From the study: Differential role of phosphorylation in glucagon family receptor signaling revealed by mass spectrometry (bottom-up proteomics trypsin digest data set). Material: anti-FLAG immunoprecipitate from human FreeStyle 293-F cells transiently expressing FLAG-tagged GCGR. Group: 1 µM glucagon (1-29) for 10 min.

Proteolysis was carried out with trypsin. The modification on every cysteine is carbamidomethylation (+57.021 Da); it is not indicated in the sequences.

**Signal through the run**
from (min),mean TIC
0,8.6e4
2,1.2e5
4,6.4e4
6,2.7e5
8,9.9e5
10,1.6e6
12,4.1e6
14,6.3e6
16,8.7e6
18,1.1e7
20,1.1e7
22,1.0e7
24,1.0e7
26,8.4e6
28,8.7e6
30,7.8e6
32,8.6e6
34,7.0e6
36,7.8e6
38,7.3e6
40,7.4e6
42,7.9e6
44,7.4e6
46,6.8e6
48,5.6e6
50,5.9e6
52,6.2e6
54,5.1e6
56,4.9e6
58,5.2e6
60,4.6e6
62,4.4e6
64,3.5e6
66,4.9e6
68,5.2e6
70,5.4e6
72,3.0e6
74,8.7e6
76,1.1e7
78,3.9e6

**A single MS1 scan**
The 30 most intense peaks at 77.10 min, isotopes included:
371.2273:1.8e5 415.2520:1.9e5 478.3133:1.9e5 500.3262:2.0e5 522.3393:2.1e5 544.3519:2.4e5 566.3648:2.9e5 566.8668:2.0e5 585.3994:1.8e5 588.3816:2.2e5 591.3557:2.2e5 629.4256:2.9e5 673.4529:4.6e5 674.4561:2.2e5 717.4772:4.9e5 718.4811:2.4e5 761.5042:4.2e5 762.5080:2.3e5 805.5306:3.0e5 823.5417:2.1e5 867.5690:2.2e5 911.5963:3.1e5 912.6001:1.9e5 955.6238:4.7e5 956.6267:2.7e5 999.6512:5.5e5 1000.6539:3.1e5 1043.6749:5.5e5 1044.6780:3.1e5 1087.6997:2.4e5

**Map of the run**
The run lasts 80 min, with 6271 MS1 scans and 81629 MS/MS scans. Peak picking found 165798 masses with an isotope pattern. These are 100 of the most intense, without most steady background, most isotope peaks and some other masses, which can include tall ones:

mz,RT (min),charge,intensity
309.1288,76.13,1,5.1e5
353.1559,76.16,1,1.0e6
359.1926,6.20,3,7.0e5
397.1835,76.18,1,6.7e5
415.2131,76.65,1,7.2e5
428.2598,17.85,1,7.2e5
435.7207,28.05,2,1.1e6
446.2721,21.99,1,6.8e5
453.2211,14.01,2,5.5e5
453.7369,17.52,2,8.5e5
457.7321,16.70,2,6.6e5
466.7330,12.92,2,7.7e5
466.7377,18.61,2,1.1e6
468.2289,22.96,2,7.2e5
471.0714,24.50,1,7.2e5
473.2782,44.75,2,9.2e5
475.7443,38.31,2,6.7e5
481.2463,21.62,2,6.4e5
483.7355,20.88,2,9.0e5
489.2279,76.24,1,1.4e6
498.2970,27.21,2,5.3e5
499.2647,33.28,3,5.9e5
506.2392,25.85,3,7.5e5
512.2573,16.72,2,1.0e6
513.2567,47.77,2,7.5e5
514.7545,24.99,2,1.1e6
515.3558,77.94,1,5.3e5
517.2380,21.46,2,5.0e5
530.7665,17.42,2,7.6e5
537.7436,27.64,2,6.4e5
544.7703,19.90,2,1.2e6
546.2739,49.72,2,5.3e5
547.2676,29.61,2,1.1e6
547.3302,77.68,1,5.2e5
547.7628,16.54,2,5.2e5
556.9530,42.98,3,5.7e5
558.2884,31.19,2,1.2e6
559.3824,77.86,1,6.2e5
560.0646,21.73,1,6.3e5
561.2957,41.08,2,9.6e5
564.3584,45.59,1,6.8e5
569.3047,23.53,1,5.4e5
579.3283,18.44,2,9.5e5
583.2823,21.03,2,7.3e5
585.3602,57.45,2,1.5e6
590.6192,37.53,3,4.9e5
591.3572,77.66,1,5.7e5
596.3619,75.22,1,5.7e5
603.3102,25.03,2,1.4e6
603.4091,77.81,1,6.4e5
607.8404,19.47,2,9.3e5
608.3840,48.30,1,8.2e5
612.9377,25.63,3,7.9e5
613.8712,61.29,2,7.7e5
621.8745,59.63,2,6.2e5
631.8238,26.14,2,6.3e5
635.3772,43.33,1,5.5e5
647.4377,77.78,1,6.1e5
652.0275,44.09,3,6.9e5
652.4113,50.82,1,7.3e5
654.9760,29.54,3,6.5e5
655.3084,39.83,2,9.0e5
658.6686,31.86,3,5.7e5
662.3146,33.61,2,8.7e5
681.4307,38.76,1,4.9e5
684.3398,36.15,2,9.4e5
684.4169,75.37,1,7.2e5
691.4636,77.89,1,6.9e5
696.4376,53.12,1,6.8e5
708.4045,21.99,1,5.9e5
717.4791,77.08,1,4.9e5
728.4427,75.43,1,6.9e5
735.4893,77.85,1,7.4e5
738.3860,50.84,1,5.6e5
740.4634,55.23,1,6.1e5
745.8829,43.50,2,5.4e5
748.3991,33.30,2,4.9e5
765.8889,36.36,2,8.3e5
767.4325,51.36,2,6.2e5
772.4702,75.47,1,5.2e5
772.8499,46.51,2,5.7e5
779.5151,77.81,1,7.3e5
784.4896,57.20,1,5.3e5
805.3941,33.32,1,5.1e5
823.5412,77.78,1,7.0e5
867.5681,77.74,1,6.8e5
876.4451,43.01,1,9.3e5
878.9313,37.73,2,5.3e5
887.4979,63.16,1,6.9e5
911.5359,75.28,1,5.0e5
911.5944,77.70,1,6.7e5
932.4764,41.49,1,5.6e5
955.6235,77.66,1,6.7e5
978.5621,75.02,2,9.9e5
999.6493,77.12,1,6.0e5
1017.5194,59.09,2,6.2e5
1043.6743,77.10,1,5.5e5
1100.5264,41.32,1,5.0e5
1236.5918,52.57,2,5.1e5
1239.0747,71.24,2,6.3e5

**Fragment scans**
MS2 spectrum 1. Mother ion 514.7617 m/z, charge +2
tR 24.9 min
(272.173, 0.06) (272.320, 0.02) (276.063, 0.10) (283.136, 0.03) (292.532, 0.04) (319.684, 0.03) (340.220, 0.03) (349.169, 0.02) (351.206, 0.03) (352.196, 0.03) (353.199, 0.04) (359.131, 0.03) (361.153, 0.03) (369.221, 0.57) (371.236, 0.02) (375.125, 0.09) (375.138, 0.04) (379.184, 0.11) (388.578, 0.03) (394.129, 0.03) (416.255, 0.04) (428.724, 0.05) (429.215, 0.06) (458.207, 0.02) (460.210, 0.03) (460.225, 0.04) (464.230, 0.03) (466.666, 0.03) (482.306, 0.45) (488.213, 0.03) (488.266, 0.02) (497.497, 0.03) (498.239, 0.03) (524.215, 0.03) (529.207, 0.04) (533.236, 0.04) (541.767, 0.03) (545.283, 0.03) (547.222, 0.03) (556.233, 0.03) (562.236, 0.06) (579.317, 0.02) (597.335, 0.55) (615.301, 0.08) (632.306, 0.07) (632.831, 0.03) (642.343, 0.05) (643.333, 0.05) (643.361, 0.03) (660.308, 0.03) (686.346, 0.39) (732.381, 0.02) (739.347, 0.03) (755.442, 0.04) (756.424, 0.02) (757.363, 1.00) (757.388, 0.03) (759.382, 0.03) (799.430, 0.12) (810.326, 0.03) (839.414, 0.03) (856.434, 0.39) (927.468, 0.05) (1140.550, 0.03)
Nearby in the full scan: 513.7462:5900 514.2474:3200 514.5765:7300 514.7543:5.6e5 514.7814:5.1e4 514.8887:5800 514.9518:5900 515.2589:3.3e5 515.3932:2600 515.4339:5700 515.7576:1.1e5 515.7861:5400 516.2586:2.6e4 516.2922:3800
Ion assignments: 272.17 -> y2, 276.06 -> internal CD, 352.20 -> y3-NH3, 369.22 -> y3, 379.18 -> y6(2+), 428.72 -> y7(2+), 482.31 -> y4, 488.21 -> internal VCDI, 529.21 -> b5-H2O, 547.22 -> b5, 579.32 -> y5-H2O, 597.34 -> y5, 632.31 -> a6, 660.31 -> b6, 739.35 -> b7-H2O, 757.36 -> b7, 839.41 -> y7-NH3, 856.43 -> y7, 927.47 -> y8
First choice: TAVCDIPPR
Est. probability: 0.99

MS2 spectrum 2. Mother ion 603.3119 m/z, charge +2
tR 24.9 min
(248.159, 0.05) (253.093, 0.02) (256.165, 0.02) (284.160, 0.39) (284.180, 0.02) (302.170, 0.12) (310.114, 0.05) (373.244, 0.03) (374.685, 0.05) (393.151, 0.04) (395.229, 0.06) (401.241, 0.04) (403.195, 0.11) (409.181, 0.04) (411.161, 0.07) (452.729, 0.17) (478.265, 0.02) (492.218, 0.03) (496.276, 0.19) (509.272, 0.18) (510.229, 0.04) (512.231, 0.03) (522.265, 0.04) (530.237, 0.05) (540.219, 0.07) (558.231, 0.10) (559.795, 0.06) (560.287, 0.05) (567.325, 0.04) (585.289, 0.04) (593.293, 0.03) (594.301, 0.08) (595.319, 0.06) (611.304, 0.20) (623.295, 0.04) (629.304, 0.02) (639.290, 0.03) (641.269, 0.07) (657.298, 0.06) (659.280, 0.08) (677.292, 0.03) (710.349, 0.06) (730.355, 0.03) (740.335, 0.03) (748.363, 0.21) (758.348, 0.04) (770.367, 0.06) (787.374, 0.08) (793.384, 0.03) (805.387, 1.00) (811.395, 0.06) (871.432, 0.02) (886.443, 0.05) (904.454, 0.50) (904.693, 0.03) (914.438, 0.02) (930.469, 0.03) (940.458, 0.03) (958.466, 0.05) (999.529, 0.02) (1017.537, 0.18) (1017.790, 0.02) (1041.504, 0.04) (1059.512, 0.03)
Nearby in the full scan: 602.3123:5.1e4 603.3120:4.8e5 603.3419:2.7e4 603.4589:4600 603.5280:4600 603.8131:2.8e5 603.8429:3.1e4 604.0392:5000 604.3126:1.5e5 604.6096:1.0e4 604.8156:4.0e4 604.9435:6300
Ion assignments: 248.16 -> y2, 253.09 -> internal HD, 284.16 -> b3-H2O, 302.17 -> b3, 310.11 -> internal GHD, 373.24 -> a4, 374.69 -> y6(2+), 395.23 -> y3, 401.24 -> b4, 403.20 -> y7(2+), 409.18 -> internal VGHD, 411.16 -> internal GHDT, 452.73 -> y8(2+), 478.27 -> y4-H2O, 496.28 -> y4, 509.27 -> y9(2+), 559.80 -> y10(2+), 567.33 -> a6, 593.29 -> y5-H2O, 594.30 -> precursor-H2O(2+), 595.32 -> b6, 611.30 -> y5, 710.35 -> b7, 730.36 -> y6-H2O, 748.36 -> y6, 787.37 -> y7-H2O, 793.38 -> b8-H2O, 805.39 -> y7, 811.40 -> b8, 886.44 -> y8-H2O, 904.45 -> y8, 930.47 -> a9, 940.46 -> b9-H2O, 958.47 -> b9, 999.53 -> y9-H2O, 1017.54 -> y9, 1041.50 -> b10-H2O, 1059.51 -> b10
First choice: STLVGHDTFTK
Est. probability: 0.99

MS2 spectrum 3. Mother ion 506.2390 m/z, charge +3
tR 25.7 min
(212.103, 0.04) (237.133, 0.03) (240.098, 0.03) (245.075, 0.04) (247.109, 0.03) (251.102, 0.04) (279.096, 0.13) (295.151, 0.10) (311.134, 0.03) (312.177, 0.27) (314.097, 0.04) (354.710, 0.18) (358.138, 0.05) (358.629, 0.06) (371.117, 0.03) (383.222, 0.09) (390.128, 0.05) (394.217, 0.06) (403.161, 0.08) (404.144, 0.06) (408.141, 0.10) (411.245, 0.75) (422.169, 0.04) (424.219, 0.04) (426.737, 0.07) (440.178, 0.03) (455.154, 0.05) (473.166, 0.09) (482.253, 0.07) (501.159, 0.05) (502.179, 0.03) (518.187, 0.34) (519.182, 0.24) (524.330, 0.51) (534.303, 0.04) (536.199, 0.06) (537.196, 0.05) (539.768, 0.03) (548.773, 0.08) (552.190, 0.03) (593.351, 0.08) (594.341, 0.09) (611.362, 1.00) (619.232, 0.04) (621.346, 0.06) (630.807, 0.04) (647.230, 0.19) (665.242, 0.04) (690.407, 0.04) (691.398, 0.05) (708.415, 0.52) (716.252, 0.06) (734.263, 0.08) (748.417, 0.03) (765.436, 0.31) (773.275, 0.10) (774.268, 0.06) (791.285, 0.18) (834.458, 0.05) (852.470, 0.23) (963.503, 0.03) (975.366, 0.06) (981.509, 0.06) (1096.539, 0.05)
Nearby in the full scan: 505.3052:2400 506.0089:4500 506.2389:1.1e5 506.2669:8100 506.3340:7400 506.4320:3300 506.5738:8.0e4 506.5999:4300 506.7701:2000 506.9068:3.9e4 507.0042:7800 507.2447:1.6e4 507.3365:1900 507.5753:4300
Ion assignments: 237.13 -> internal VH, 240.10 -> b2-H2O, 245.08 -> internal DE, 251.10 -> internal YD-CO, 279.10 -> internal YD, 295.15 -> y2-NH3, 312.18 -> y2, 354.71 -> y6(2+), 383.22 -> y7(2+), 390.13 -> internal EYD-H2O, 394.22 -> y3-NH3, 403.16 -> b3-H2O, 404.14 -> b3-NH3, 408.14 -> internal EYD, 411.25 -> y3, 426.74 -> y8(2+), 482.25 -> y9-H2O(2+), 518.19 -> b4-H2O, 524.33 -> y4, 534.30 -> internal PSIVH, 536.20 -> b4, 539.77 -> y10-H2O(2+), 548.77 -> y10(2+), 593.35 -> y5-H2O, 594.34 -> y5-NH3, 611.36 -> y5, 647.23 -> b5-H2O, 665.24 -> b5, 690.41 -> y6-H2O, 708.42 -> y6, 734.26 -> b6-H2O, 748.42 -> y7-NH3, 765.44 -> y7, 791.29 -> b7-H2O, 834.46 -> y8-H2O, 852.47 -> y8, 963.50 -> y9-H2O, 975.37 -> b9-H2O, 981.51 -> y9, 1096.54 -> y10
First choice: QEYDESGPSIVHR
Est. probability: 0.99

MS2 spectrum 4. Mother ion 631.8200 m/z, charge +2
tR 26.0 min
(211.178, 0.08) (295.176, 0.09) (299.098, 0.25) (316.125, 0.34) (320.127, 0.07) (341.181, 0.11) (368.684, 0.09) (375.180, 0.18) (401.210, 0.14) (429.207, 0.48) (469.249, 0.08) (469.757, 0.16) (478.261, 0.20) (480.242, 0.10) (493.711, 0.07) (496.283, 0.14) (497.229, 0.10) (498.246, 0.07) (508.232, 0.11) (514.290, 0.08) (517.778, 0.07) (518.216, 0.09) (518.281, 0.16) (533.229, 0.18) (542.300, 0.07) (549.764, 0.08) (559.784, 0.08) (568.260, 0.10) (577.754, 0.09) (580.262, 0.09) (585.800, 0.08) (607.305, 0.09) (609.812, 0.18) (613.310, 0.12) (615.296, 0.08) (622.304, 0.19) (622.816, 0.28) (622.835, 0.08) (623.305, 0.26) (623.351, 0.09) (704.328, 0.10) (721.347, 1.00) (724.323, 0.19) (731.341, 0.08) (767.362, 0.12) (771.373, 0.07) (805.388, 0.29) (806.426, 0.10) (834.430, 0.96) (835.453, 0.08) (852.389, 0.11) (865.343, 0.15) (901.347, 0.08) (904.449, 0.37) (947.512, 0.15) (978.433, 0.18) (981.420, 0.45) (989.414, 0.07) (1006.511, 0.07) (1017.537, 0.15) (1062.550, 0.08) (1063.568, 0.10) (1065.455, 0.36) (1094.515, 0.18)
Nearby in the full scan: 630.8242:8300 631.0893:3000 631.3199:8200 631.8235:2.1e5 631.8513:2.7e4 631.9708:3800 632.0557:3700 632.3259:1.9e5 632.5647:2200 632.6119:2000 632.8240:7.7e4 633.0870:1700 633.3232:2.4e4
Ion assignments: 299.10 -> b3-NH3, 316.13 -> b3, 429.21 -> b4, 478.26 -> y4, 542.30 -> b5, 607.31 -> y5, 622.82 -> precursor-H2O(2+), 623.31 -> precursor-NH3(2+), 704.33 -> y6-NH3, 721.35 -> y6, 767.36 -> b7-H2O, 834.43 -> y7, 947.51 -> y8
First choice: SNNIINETTTR
Est. probability: 0.99

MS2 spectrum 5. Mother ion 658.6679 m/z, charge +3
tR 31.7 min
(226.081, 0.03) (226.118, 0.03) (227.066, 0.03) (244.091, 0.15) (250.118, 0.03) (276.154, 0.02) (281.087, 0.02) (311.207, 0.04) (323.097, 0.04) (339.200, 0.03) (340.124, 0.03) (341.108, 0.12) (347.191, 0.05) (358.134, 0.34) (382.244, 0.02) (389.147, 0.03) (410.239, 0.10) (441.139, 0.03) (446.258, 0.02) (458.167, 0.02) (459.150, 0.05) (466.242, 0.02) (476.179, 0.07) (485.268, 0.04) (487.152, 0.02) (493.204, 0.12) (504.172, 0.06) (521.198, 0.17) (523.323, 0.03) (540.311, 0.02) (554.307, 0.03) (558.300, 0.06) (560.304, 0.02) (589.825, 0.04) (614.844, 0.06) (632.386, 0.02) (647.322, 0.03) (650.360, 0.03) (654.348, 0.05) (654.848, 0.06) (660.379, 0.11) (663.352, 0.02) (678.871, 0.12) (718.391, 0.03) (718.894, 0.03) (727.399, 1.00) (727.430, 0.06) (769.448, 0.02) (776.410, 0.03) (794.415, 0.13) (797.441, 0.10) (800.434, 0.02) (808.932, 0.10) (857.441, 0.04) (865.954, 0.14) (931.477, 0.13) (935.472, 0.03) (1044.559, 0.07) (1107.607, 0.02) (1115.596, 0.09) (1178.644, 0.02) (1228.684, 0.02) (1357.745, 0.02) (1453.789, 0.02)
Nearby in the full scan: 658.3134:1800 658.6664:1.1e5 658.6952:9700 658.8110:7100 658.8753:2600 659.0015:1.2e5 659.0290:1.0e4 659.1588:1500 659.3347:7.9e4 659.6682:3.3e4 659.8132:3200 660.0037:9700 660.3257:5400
Ion assignments: 226.08 -> b2-H2O, 226.12 -> internal PGA, 227.07 -> b2-NH3, 244.09 -> b2, 276.15 -> y2, 339.20 -> internal PGAI, 340.12 -> b3-H2O, 341.11 -> b3-NH3, 347.19 -> y3, 358.13 -> b3, 410.24 -> internal PGAIA, 446.26 -> y4, 466.24 -> y8(2+), 493.20 -> a4, 504.17 -> b4-NH3, 521.20 -> b4, 523.32 -> internal PGAIAI, 558.30 -> y10(2+), 560.30 -> y5, 614.84 -> y11(2+), 650.36 -> y12(2+), 678.87 -> y13(2+), 718.39 -> y14-H2O(2+), 718.89 -> y14-NH3(2+), 727.40 -> y14(2+), 776.41 -> y7-H2O, 794.42 -> y7, 808.93 -> y15(2+), 857.44 -> y16-NH3(2+), 865.95 -> y16(2+), 931.48 -> y8, 1044.56 -> y9, 1115.60 -> y10, 1228.68 -> y11, 1453.79 -> y14
First choice: DQNYPGAIAIHHPNVAEK
Est. probability: 0.99

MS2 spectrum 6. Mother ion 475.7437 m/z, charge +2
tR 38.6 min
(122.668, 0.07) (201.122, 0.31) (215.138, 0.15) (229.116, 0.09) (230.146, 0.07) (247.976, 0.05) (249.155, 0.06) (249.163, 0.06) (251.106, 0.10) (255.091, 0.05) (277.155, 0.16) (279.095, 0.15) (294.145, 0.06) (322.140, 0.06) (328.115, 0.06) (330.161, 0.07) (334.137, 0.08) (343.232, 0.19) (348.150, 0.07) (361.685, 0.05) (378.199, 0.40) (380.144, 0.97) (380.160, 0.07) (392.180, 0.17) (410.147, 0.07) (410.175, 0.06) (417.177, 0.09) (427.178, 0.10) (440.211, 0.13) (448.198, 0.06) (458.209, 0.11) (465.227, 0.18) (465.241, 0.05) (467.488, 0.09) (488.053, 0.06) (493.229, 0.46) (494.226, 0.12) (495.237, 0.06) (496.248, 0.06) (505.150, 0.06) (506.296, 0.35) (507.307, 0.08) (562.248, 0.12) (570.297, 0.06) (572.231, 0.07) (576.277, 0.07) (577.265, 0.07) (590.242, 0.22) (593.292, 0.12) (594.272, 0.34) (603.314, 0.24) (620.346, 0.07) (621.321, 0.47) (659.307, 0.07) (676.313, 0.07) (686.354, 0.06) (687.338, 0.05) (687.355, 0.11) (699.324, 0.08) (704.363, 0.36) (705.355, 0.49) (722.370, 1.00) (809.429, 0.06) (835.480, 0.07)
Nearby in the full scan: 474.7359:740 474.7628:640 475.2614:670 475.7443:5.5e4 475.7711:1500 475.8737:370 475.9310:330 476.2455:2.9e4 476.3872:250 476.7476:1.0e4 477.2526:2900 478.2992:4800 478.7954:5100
Ion assignments: 201.12 -> a2, 229.12 -> b2, 230.15 -> y2-H2O, 330.16 -> b3, 343.23 -> y3-H2O, 361.69 -> y6(2+), 562.25 -> a5, 572.23 -> b5-H2O, 590.24 -> b5, 603.31 -> y5-H2O, 621.32 -> y5, 704.36 -> y6-H2O, 722.37 -> y6
First choice: EVTMELTK
Est. probability: 0.65

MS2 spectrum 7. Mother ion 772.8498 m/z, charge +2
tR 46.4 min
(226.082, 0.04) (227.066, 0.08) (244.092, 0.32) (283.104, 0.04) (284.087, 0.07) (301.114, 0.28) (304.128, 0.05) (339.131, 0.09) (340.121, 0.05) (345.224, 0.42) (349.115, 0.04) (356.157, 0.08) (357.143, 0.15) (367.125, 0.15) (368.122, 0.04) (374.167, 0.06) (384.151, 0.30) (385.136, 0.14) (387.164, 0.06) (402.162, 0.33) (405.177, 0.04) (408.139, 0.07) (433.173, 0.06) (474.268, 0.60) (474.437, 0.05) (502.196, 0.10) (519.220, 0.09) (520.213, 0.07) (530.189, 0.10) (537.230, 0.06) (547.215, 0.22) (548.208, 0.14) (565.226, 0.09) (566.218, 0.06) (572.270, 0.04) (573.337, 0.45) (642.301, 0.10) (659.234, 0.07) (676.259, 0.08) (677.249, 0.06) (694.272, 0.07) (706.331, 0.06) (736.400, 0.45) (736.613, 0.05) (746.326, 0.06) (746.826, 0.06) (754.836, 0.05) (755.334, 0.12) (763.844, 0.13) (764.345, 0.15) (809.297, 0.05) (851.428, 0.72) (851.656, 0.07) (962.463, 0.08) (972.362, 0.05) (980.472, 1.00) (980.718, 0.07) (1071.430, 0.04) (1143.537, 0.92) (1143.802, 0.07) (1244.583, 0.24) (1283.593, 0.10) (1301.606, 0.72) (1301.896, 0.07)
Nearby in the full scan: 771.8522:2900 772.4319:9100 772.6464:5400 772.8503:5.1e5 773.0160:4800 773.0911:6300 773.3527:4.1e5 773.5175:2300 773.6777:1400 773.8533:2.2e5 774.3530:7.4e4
Ion assignments: 226.08 -> b2-H2O, 227.07 -> b2-NH3, 244.09 -> b2, 283.10 -> b3-H2O, 284.09 -> b3-NH3, 301.11 -> b3, 345.22 -> y3, 374.17 -> a4, 384.15 -> b4-H2O, 385.14 -> b4-NH3, 402.16 -> b4, 408.14 -> internal YED, 474.27 -> y4, 537.23 -> a5, 547.22 -> b5-H2O, 565.23 -> b5, 572.27 -> y9(2+), 573.34 -> y5, 642.30 -> y11-H2O(2+), 676.26 -> b6-H2O, 677.25 -> b6-NH3, 694.27 -> b6, 706.33 -> y12-H2O(2+), 736.40 -> y6, 763.84 -> precursor-H2O(2+), 764.35 -> precursor-H2O(2+) isotope, 809.30 -> b7, 851.43 -> y7, 962.46 -> y8-H2O, 972.36 -> b8, 980.47 -> y8, 1071.43 -> b9, 1143.54 -> y9, 1244.58 -> y10, 1283.59 -> y11-H2O, 1301.61 -> y11
First choice: DQGTYEDYVEGLR
Est. probability: 0.99

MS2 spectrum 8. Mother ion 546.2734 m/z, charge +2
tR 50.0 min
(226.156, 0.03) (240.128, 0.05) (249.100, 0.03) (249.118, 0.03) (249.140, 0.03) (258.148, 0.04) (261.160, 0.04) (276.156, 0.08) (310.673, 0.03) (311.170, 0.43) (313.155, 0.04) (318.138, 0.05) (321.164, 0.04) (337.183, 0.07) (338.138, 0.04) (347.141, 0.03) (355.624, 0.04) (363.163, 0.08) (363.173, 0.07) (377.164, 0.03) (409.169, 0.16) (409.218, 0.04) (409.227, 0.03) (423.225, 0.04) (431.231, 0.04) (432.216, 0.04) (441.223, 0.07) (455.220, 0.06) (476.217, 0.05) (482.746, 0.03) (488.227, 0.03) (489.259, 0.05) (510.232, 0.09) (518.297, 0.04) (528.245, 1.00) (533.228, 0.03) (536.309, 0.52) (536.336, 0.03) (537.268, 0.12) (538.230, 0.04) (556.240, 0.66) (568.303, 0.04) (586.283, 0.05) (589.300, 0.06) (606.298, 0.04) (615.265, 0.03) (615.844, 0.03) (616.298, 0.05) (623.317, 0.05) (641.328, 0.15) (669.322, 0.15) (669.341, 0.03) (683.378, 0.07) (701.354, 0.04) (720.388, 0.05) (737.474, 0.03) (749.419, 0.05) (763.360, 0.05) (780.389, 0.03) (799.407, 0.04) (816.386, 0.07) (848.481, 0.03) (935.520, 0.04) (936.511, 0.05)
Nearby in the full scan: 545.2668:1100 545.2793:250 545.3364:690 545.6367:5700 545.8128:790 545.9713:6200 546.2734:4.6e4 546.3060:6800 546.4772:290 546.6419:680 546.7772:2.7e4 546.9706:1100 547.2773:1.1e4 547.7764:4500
Ion assignments: 258.15 -> y2-H2O, 276.16 -> y2, 423.23 -> y3, 518.30 -> y4-H2O, 528.25 -> a5, 536.31 -> y4, 537.27 -> precursor-H2O(2+), 538.23 -> b5-H2O, 556.24 -> b5, 641.33 -> a6, 669.32 -> b6, 816.39 -> b7
First choice: SPEQNLFEK
Est. probability: 0.65

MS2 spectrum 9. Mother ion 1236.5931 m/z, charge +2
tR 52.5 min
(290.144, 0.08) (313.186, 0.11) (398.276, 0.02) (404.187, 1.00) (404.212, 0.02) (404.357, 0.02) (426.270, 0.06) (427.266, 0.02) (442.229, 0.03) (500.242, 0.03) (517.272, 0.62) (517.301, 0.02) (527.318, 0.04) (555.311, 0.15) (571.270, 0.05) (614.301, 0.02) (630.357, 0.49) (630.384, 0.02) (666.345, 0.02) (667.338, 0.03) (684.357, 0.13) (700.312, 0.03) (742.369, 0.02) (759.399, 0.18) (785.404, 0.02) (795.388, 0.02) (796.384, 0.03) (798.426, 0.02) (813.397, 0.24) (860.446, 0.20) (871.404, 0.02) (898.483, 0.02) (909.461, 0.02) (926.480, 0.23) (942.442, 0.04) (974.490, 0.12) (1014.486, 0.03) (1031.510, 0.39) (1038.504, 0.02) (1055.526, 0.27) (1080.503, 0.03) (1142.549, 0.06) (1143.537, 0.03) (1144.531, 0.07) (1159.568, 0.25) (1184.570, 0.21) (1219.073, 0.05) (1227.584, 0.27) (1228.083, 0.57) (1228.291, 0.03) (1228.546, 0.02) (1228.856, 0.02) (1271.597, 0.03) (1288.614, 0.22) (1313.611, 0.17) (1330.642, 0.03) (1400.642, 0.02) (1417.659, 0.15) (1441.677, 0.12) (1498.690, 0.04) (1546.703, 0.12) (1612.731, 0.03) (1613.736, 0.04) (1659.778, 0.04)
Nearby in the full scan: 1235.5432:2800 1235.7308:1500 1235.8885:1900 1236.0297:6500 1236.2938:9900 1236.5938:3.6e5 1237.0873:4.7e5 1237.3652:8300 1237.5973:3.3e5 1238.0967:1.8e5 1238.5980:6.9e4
Ion assignments: 290.14 -> y2, 313.19 -> b3, 398.28 -> a4, 404.19 -> y3, 426.27 -> b4, 442.23 -> internal AQLE, 500.24 -> y4-NH3, 517.27 -> y4, 527.32 -> a5, 555.31 -> b5, 630.36 -> y5, 666.35 -> b6-H2O, 684.36 -> b6, 742.37 -> y6-NH3, 759.40 -> y6, 785.40 -> a7, 795.39 -> b7-H2O, 813.40 -> b7, 860.45 -> y7, 898.48 -> a8, 909.46 -> b8-NH3, 926.48 -> b8, 974.49 -> y8, 1014.49 -> y9-NH3, 1031.51 -> y9, 1038.50 -> b9-NH3, 1055.53 -> b9, 1080.50 -> y18(2+), 1142.55 -> y10-NH3, 1144.53 -> y19(2+), 1159.57 -> y10, 1184.57 -> b10, 1227.58 -> precursor-H2O(2+), 1228.08 -> precursor-NH3(2+), 1271.60 -> y11-NH3, 1288.61 -> y11, 1313.61 -> b11, 1400.64 -> y12-NH3, 1417.66 -> y12, 1441.68 -> b12, 1498.69 -> b13, 1546.70 -> y13, 1612.73 -> b14, 1613.74 -> b14 isotope, 1659.78 -> y14
First choice: IAQLEEELEEEQGNTELINDR
Est. probability: 0.99

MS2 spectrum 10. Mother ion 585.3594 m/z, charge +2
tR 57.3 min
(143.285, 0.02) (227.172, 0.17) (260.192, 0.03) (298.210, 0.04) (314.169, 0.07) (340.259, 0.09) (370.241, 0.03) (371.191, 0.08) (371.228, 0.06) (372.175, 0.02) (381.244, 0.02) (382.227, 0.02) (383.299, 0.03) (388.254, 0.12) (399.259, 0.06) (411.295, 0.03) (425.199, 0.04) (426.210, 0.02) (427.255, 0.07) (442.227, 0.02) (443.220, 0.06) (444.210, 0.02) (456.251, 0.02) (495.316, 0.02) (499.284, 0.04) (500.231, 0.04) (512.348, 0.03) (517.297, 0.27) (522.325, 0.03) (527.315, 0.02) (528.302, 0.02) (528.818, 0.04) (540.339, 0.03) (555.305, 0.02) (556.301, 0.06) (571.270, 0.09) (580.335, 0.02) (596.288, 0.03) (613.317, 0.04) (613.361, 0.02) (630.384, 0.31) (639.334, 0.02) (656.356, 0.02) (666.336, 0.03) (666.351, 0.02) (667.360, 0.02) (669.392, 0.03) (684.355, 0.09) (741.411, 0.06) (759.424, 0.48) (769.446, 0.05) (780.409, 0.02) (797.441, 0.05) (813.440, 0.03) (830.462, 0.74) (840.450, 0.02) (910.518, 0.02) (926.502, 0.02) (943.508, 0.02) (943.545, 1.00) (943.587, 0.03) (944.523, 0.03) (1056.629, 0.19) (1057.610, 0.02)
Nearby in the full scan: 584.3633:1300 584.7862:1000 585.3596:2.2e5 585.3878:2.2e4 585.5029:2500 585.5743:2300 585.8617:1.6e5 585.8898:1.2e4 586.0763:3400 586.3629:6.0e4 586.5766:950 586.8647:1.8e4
Ion assignments: 227.17 -> b2, 298.21 -> internal LLA, 314.17 -> internal LAE, 340.26 -> b3, 371.19 -> internal LEQ, 371.23 -> y3-NH3, 372.18 -> internal ELE, 383.30 -> a4, 388.25 -> y3, 411.30 -> b4, 427.26 -> internal LLAE, 499.28 -> y4-H2O, 500.23 -> internal ELEQ, 517.30 -> y4, 522.33 -> b5-H2O, 528.82 -> y9(2+), 540.34 -> b5, 613.36 -> y5-NH3, 630.38 -> y5, 741.41 -> y6-H2O, 759.42 -> y6, 813.44 -> y7-NH3, 830.46 -> y7, 910.52 -> b8, 943.55 -> y8, 1056.63 -> y9
First choice: ILLAELEQLK
Est. probability: 0.99

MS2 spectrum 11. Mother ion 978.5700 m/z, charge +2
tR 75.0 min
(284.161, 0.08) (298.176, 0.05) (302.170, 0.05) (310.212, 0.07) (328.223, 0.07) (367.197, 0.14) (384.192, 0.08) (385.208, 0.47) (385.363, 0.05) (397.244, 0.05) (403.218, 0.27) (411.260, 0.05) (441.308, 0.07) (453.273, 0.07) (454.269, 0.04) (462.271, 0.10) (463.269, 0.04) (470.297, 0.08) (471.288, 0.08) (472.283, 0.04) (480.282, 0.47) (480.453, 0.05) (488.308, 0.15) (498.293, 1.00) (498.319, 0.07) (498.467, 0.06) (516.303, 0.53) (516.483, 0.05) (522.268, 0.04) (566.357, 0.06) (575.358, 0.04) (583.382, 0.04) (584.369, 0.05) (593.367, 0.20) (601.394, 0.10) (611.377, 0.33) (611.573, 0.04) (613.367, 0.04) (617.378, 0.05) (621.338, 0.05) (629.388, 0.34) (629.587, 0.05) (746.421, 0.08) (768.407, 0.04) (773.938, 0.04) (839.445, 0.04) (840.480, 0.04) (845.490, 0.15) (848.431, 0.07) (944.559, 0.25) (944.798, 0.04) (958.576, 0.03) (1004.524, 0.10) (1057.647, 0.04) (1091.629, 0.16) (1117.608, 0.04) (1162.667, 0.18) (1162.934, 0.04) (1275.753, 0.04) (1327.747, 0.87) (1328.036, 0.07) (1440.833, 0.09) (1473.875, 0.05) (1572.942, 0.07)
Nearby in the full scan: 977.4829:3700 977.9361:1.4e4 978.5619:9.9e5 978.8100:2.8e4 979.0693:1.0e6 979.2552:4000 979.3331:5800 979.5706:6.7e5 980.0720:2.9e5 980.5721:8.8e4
Ion assignments: 284.16 -> b3-H2O, 302.17 -> b3, 310.21 -> internal LTL-H2O, 328.22 -> internal LTL, 384.19 -> y3, 385.21 -> b4-H2O, 403.22 -> b4, 441.31 -> internal LTLI, 488.31 -> a5, 498.29 -> b5-H2O, 516.30 -> b5, 601.39 -> a6, 611.38 -> b6-H2O, 617.38 -> internal PLLGVH, 629.39 -> b6, 848.43 -> y7, 1004.52 -> y9, 1117.61 -> y10, 1327.75 -> y12, 1440.83 -> y13, 1473.88 -> b14, 1572.94 -> b15
First choice: STLTLIPLLGVHEVVFAF
Est. probability: 0.99

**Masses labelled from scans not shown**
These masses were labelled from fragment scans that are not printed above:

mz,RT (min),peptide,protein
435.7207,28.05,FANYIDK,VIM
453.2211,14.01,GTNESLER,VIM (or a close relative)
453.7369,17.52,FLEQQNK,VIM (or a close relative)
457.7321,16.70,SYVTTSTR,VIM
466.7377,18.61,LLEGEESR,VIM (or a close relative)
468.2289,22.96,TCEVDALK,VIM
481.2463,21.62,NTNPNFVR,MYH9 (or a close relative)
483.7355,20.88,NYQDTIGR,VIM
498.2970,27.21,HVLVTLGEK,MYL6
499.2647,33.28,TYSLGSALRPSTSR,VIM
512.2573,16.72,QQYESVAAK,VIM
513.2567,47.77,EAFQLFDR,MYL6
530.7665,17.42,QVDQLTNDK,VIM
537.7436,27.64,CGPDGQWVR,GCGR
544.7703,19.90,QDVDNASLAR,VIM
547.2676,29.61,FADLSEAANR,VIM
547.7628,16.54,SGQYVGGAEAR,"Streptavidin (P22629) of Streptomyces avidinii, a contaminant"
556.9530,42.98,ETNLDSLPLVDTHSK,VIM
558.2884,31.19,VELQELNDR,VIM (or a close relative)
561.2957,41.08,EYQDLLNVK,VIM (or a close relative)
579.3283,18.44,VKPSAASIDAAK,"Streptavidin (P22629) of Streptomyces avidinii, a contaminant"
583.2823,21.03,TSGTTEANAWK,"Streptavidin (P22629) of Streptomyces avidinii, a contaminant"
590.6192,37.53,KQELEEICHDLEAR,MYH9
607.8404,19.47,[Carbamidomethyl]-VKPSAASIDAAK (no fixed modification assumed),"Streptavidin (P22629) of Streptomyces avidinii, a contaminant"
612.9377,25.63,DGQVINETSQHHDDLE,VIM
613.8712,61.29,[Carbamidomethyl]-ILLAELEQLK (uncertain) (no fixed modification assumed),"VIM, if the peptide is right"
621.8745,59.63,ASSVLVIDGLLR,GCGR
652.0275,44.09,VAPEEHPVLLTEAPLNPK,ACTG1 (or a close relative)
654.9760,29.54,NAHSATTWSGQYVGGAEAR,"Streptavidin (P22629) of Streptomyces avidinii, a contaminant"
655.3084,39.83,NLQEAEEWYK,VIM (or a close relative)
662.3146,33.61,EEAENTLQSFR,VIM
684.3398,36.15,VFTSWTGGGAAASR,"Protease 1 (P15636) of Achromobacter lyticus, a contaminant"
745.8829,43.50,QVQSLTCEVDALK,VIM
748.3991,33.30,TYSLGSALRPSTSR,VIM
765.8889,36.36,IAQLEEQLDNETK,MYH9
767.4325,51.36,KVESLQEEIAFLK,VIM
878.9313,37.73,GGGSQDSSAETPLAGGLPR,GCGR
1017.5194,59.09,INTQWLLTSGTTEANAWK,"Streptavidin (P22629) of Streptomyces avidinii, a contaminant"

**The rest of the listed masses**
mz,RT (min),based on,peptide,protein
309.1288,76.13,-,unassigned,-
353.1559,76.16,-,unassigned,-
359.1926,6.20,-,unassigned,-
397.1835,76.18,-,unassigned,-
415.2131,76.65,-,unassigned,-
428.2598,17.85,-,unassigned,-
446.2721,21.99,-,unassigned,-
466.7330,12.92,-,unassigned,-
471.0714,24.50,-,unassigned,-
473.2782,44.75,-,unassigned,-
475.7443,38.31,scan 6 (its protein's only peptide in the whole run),EVTMELTK (uncertain),"TTYH2, if the peptide is right (rests on one peptide)"
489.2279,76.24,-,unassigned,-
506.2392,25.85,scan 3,QEYDESGPSIVHR,ACTG1 (or a close relative)
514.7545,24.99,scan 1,TAVCDIPPR,TUBB (or a close relative)
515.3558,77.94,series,"probably a PEG-type polymer or detergent, in a series with steps of C2H4O",-
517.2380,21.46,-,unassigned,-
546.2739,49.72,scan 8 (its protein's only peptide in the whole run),SPEQNLFEK (uncertain),"PANX2, if the peptide is right (rests on one peptide)"
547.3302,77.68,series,"probably a PEG-type polymer or detergent, in a series with steps of C2H4O",-
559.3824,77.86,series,"probably a PEG-type polymer or detergent, in a series with steps of C2H4O",-
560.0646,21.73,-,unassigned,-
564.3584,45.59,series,"probably a PEG-type polymer or detergent, in a series with steps of C2H4O",-
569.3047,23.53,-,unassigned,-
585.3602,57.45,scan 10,ILLAELEQLK,VIM
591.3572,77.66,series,"probably a PEG-type polymer or detergent, in a series with steps of C2H4O",-
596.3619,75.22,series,"probably a PEG-type polymer or detergent, in a series with steps of C2H4O",-
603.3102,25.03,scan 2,STLVGHDTFTK,"Streptavidin (P22629) of Streptomyces avidinii, a contaminant"
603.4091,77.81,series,"probably a PEG-type polymer or detergent, in a series with steps of C2H4O",-
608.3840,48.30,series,"probably a PEG-type polymer or detergent, in a series with steps of C2H4O",-
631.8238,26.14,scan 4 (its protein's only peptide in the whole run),SNNIINETTTR,SMC4 (rests on one peptide)
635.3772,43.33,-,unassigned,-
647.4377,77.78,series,"probably a PEG-type polymer or detergent, in a series with steps of C2H4O",-
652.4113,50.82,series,"probably a PEG-type polymer or detergent, in a series with steps of C2H4O",-
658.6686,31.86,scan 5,DQNYPGAIAIHHPNVAEK,"Protease 1 (P15636) of Achromobacter lyticus, a contaminant"
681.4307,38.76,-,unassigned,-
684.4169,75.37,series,"probably a PEG-type polymer or detergent, in a series with steps of C2H4O",-
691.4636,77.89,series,"probably a PEG-type polymer or detergent, in a series with steps of C2H4O",-
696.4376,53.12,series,"probably a PEG-type polymer or detergent, in a series with steps of C2H4O",-
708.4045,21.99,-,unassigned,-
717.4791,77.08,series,"probably a PEG-type polymer or detergent, in a series with steps of C2H4O",-
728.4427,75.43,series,"probably a PEG-type polymer or detergent, in a series with steps of C2H4O",-
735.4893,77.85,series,"probably a PEG-type polymer or detergent, in a series with steps of C2H4O",-
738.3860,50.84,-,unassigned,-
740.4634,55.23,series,"probably a PEG-type polymer or detergent, in a series with steps of C2H4O",-
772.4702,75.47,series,"probably a PEG-type polymer or detergent, in a series with steps of C2H4O",-
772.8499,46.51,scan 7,DQGTYEDYVEGLR,MYL6
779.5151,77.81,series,"probably a PEG-type polymer or detergent, in a series with steps of C2H4O",-
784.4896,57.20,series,"probably a PEG-type polymer or detergent, in a series with steps of C2H4O",-
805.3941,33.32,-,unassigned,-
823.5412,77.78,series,"probably a PEG-type polymer or detergent, in a series with steps of C2H4O",-
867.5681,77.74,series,"probably a PEG-type polymer or detergent, in a series with steps of C2H4O",-
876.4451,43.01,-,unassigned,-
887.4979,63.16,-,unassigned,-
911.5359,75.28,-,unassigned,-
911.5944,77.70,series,"probably a PEG-type polymer or detergent, in a series with steps of C2H4O",-
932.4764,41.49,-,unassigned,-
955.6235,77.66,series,"probably a PEG-type polymer or detergent, in a series with steps of C2H4O",-
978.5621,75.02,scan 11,STLTLIPLLGVHEVVFAF,GCGR
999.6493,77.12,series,"probably a PEG-type polymer or detergent, in a series with steps of C2H4O",-
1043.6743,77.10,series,"probably a PEG-type polymer or detergent, in a series with steps of C2H4O",-
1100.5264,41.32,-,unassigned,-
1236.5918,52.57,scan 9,IAQLEEELEEEQGNTELINDR,MYH9
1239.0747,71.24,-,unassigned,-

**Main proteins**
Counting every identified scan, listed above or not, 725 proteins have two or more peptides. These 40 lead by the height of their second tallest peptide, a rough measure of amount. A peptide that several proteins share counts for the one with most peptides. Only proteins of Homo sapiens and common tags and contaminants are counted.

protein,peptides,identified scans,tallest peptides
"Vimentin (VIM, P08670)",111,763,1.5e6 1.2e6 1.2e6
"Streptavidin (P22629, Streptomyces avidinii), a common contaminant",56,417,1.4e6 9.5e5 7.3e5
"Actin, cytoplasmic 2 (ACTG1, P63261)",82,451,1.1e6 7.9e5 7.5e5
"Myosin light polypeptide 6 (MYL6, P60660)",26,175,8.1e5 7.5e5 5.7e5
"Myosin-9 (MYH9, P35579)",302,1879,8.3e5 6.4e5 5.1e5
"Glucagon receptor (GCGR, P47871)",54,325,9.9e5 6.4e5 6.2e5
"Protease 1 (P15636, Achromobacter lyticus), a common contaminant",53,331,9.4e5 5.7e5 3.7e5
"Myosin regulatory light chain 12A (MYL12A, P19105)",29,239,5.3e5 4.5e5 4.0e5
"Calmodulin-1 (CALM1, P0DP23)",9,34,5.6e5 3.4e5 1.6e5
"Chymotrypsinogen A (P00766, Bos taurus), a common contaminant",13,67,4.1e5 3.0e5 7.6e4
"Tubulin alpha-1B chain (TUBA1B, P68363) (or a close relative)",66,304,3.0e5 2.8e5 2.3e5
"Myosin-10 (MYH10, P35580)",178,789,5.5e5 2.5e5 2.0e5
"Tropomyosin alpha-4 chain (TPM4, P67936)",28,126,2.9e5 2.2e5 1.7e5
"Isoform 2 of Tropomyosin alpha-3 chain (TPM3, P06753-2)",21,81,5.5e5 2.2e5 1.7e5
"Dihydrolipoyllysine-residue acetyltransferase component of pyruvate dehydrogenase complex, mitochondrial (DLAT, P10515)",35,174,2.7e5 2.1e5 1.7e5
"Histone H2AX (H2AX, P16104) (or a close relative)",14,59,2.2e5 1.8e5 1.7e5
"Heat shock 70 kDa protein 1A (HSPA1A, P0DMV8)",63,247,1.8e5 1.7e5 1.4e5
"Tubulin beta chain (TUBB, P07437)",76,383,1.1e6 1.6e5 1.5e5
"Histone H2B type 3-B (H2BC26, Q8N257) (or a close relative)",7,33,2.8e5 1.2e5 6.7e4
"Enhancer of rudimentary homolog (ERH, P84090)",7,25,1.6e5 1.1e5 5.2e4
"Serine/arginine-rich splicing factor 1 (SRSF1, Q07955)",17,97,1.2e5 1.0e5 7.9e4
"Heterogeneous nuclear ribonucleoproteins C1/C2 (HNRNPC, P07910)",26,74,1.4e5 1.0e5 5.7e4
"Histone H1.4 (H1-4, P10412)",4,13,1.2e5 9.6e4 5.2e4
"Lipoamide acyltransferase component of branched-chain alpha-keto acid dehydrogenase complex, mitochondrial (DBT, P11182)",31,130,1.1e5 9.3e4 6.9e4
"Keratin, type II cytoskeletal 1 (KRT1, P04264), a common contaminant",48,147,9.4e4 9.1e4 7.6e4
"Small ribosomal subunit protein uS13 (RPS18, P62269)",12,41,1.2e5 9.1e4 6.2e4
"Small ribosomal subunit protein eS19 (RPS19, P39019)",11,39,9.2e4 8.9e4 6.0e4
"ADP/ATP translocase 2 (SLC25A5, P05141)",27,71,3.5e5 8.8e4 8.2e4
"Small ribosomal subunit protein eS25 (RPS25, P62851)",4,18,9.5e4 8.7e4 7.3e4
"Dihydrolipoyllysine-residue succinyltransferase component of 2-oxoglutarate dehydrogenase complex, mitochondrial (DLST, P36957)",18,63,9.5e4 8.5e4 5.5e4
"Trypsin (P00761, Sus scrofa), a common contaminant",6,18,4.0e5 8.5e4 4.9e4
"Elongation factor 1-alpha 1 (EEF1A1, P68104) (or a close relative)",25,74,1.1e5 8.4e4 5.2e4
"Bcl-2-associated transcription factor 1 (BCLAF1, Q9NYF8)",41,165,9.5e4 8.2e4 7.1e4
"Actin, alpha cardiac muscle 1 (ACTC1, P68032) (or a close relative)",6,10,1.2e5 7.7e4 2.4e4
"Thyroid hormone receptor-associated protein 3 (THRAP3, Q9Y2W1)",46,178,8.7e4 7.6e4 6.8e4
"Methylcrotonoyl-CoA carboxylase beta chain, mitochondrial (MCCC2, Q9HCC0)",65,207,9.3e4 7.3e4 7.1e4
"Ubiquitin-ribosomal protein eS31 fusion protein (RPS27A, P62979)",7,24,9.6e4 7.3e4 6.9e4
"Keratin, type I cytoskeletal 18 (KRT18, P05783)",37,82,9.7e4 6.3e4 5.7e4
"Small ribosomal subunit protein uS3 (RPS3, P23396)",16,47,1.0e5 6.3e4 5.2e4
"Protein SAAL1 (SAAL1, Q96ER3)",21,33,1.2e5 6.3e4 1.4e4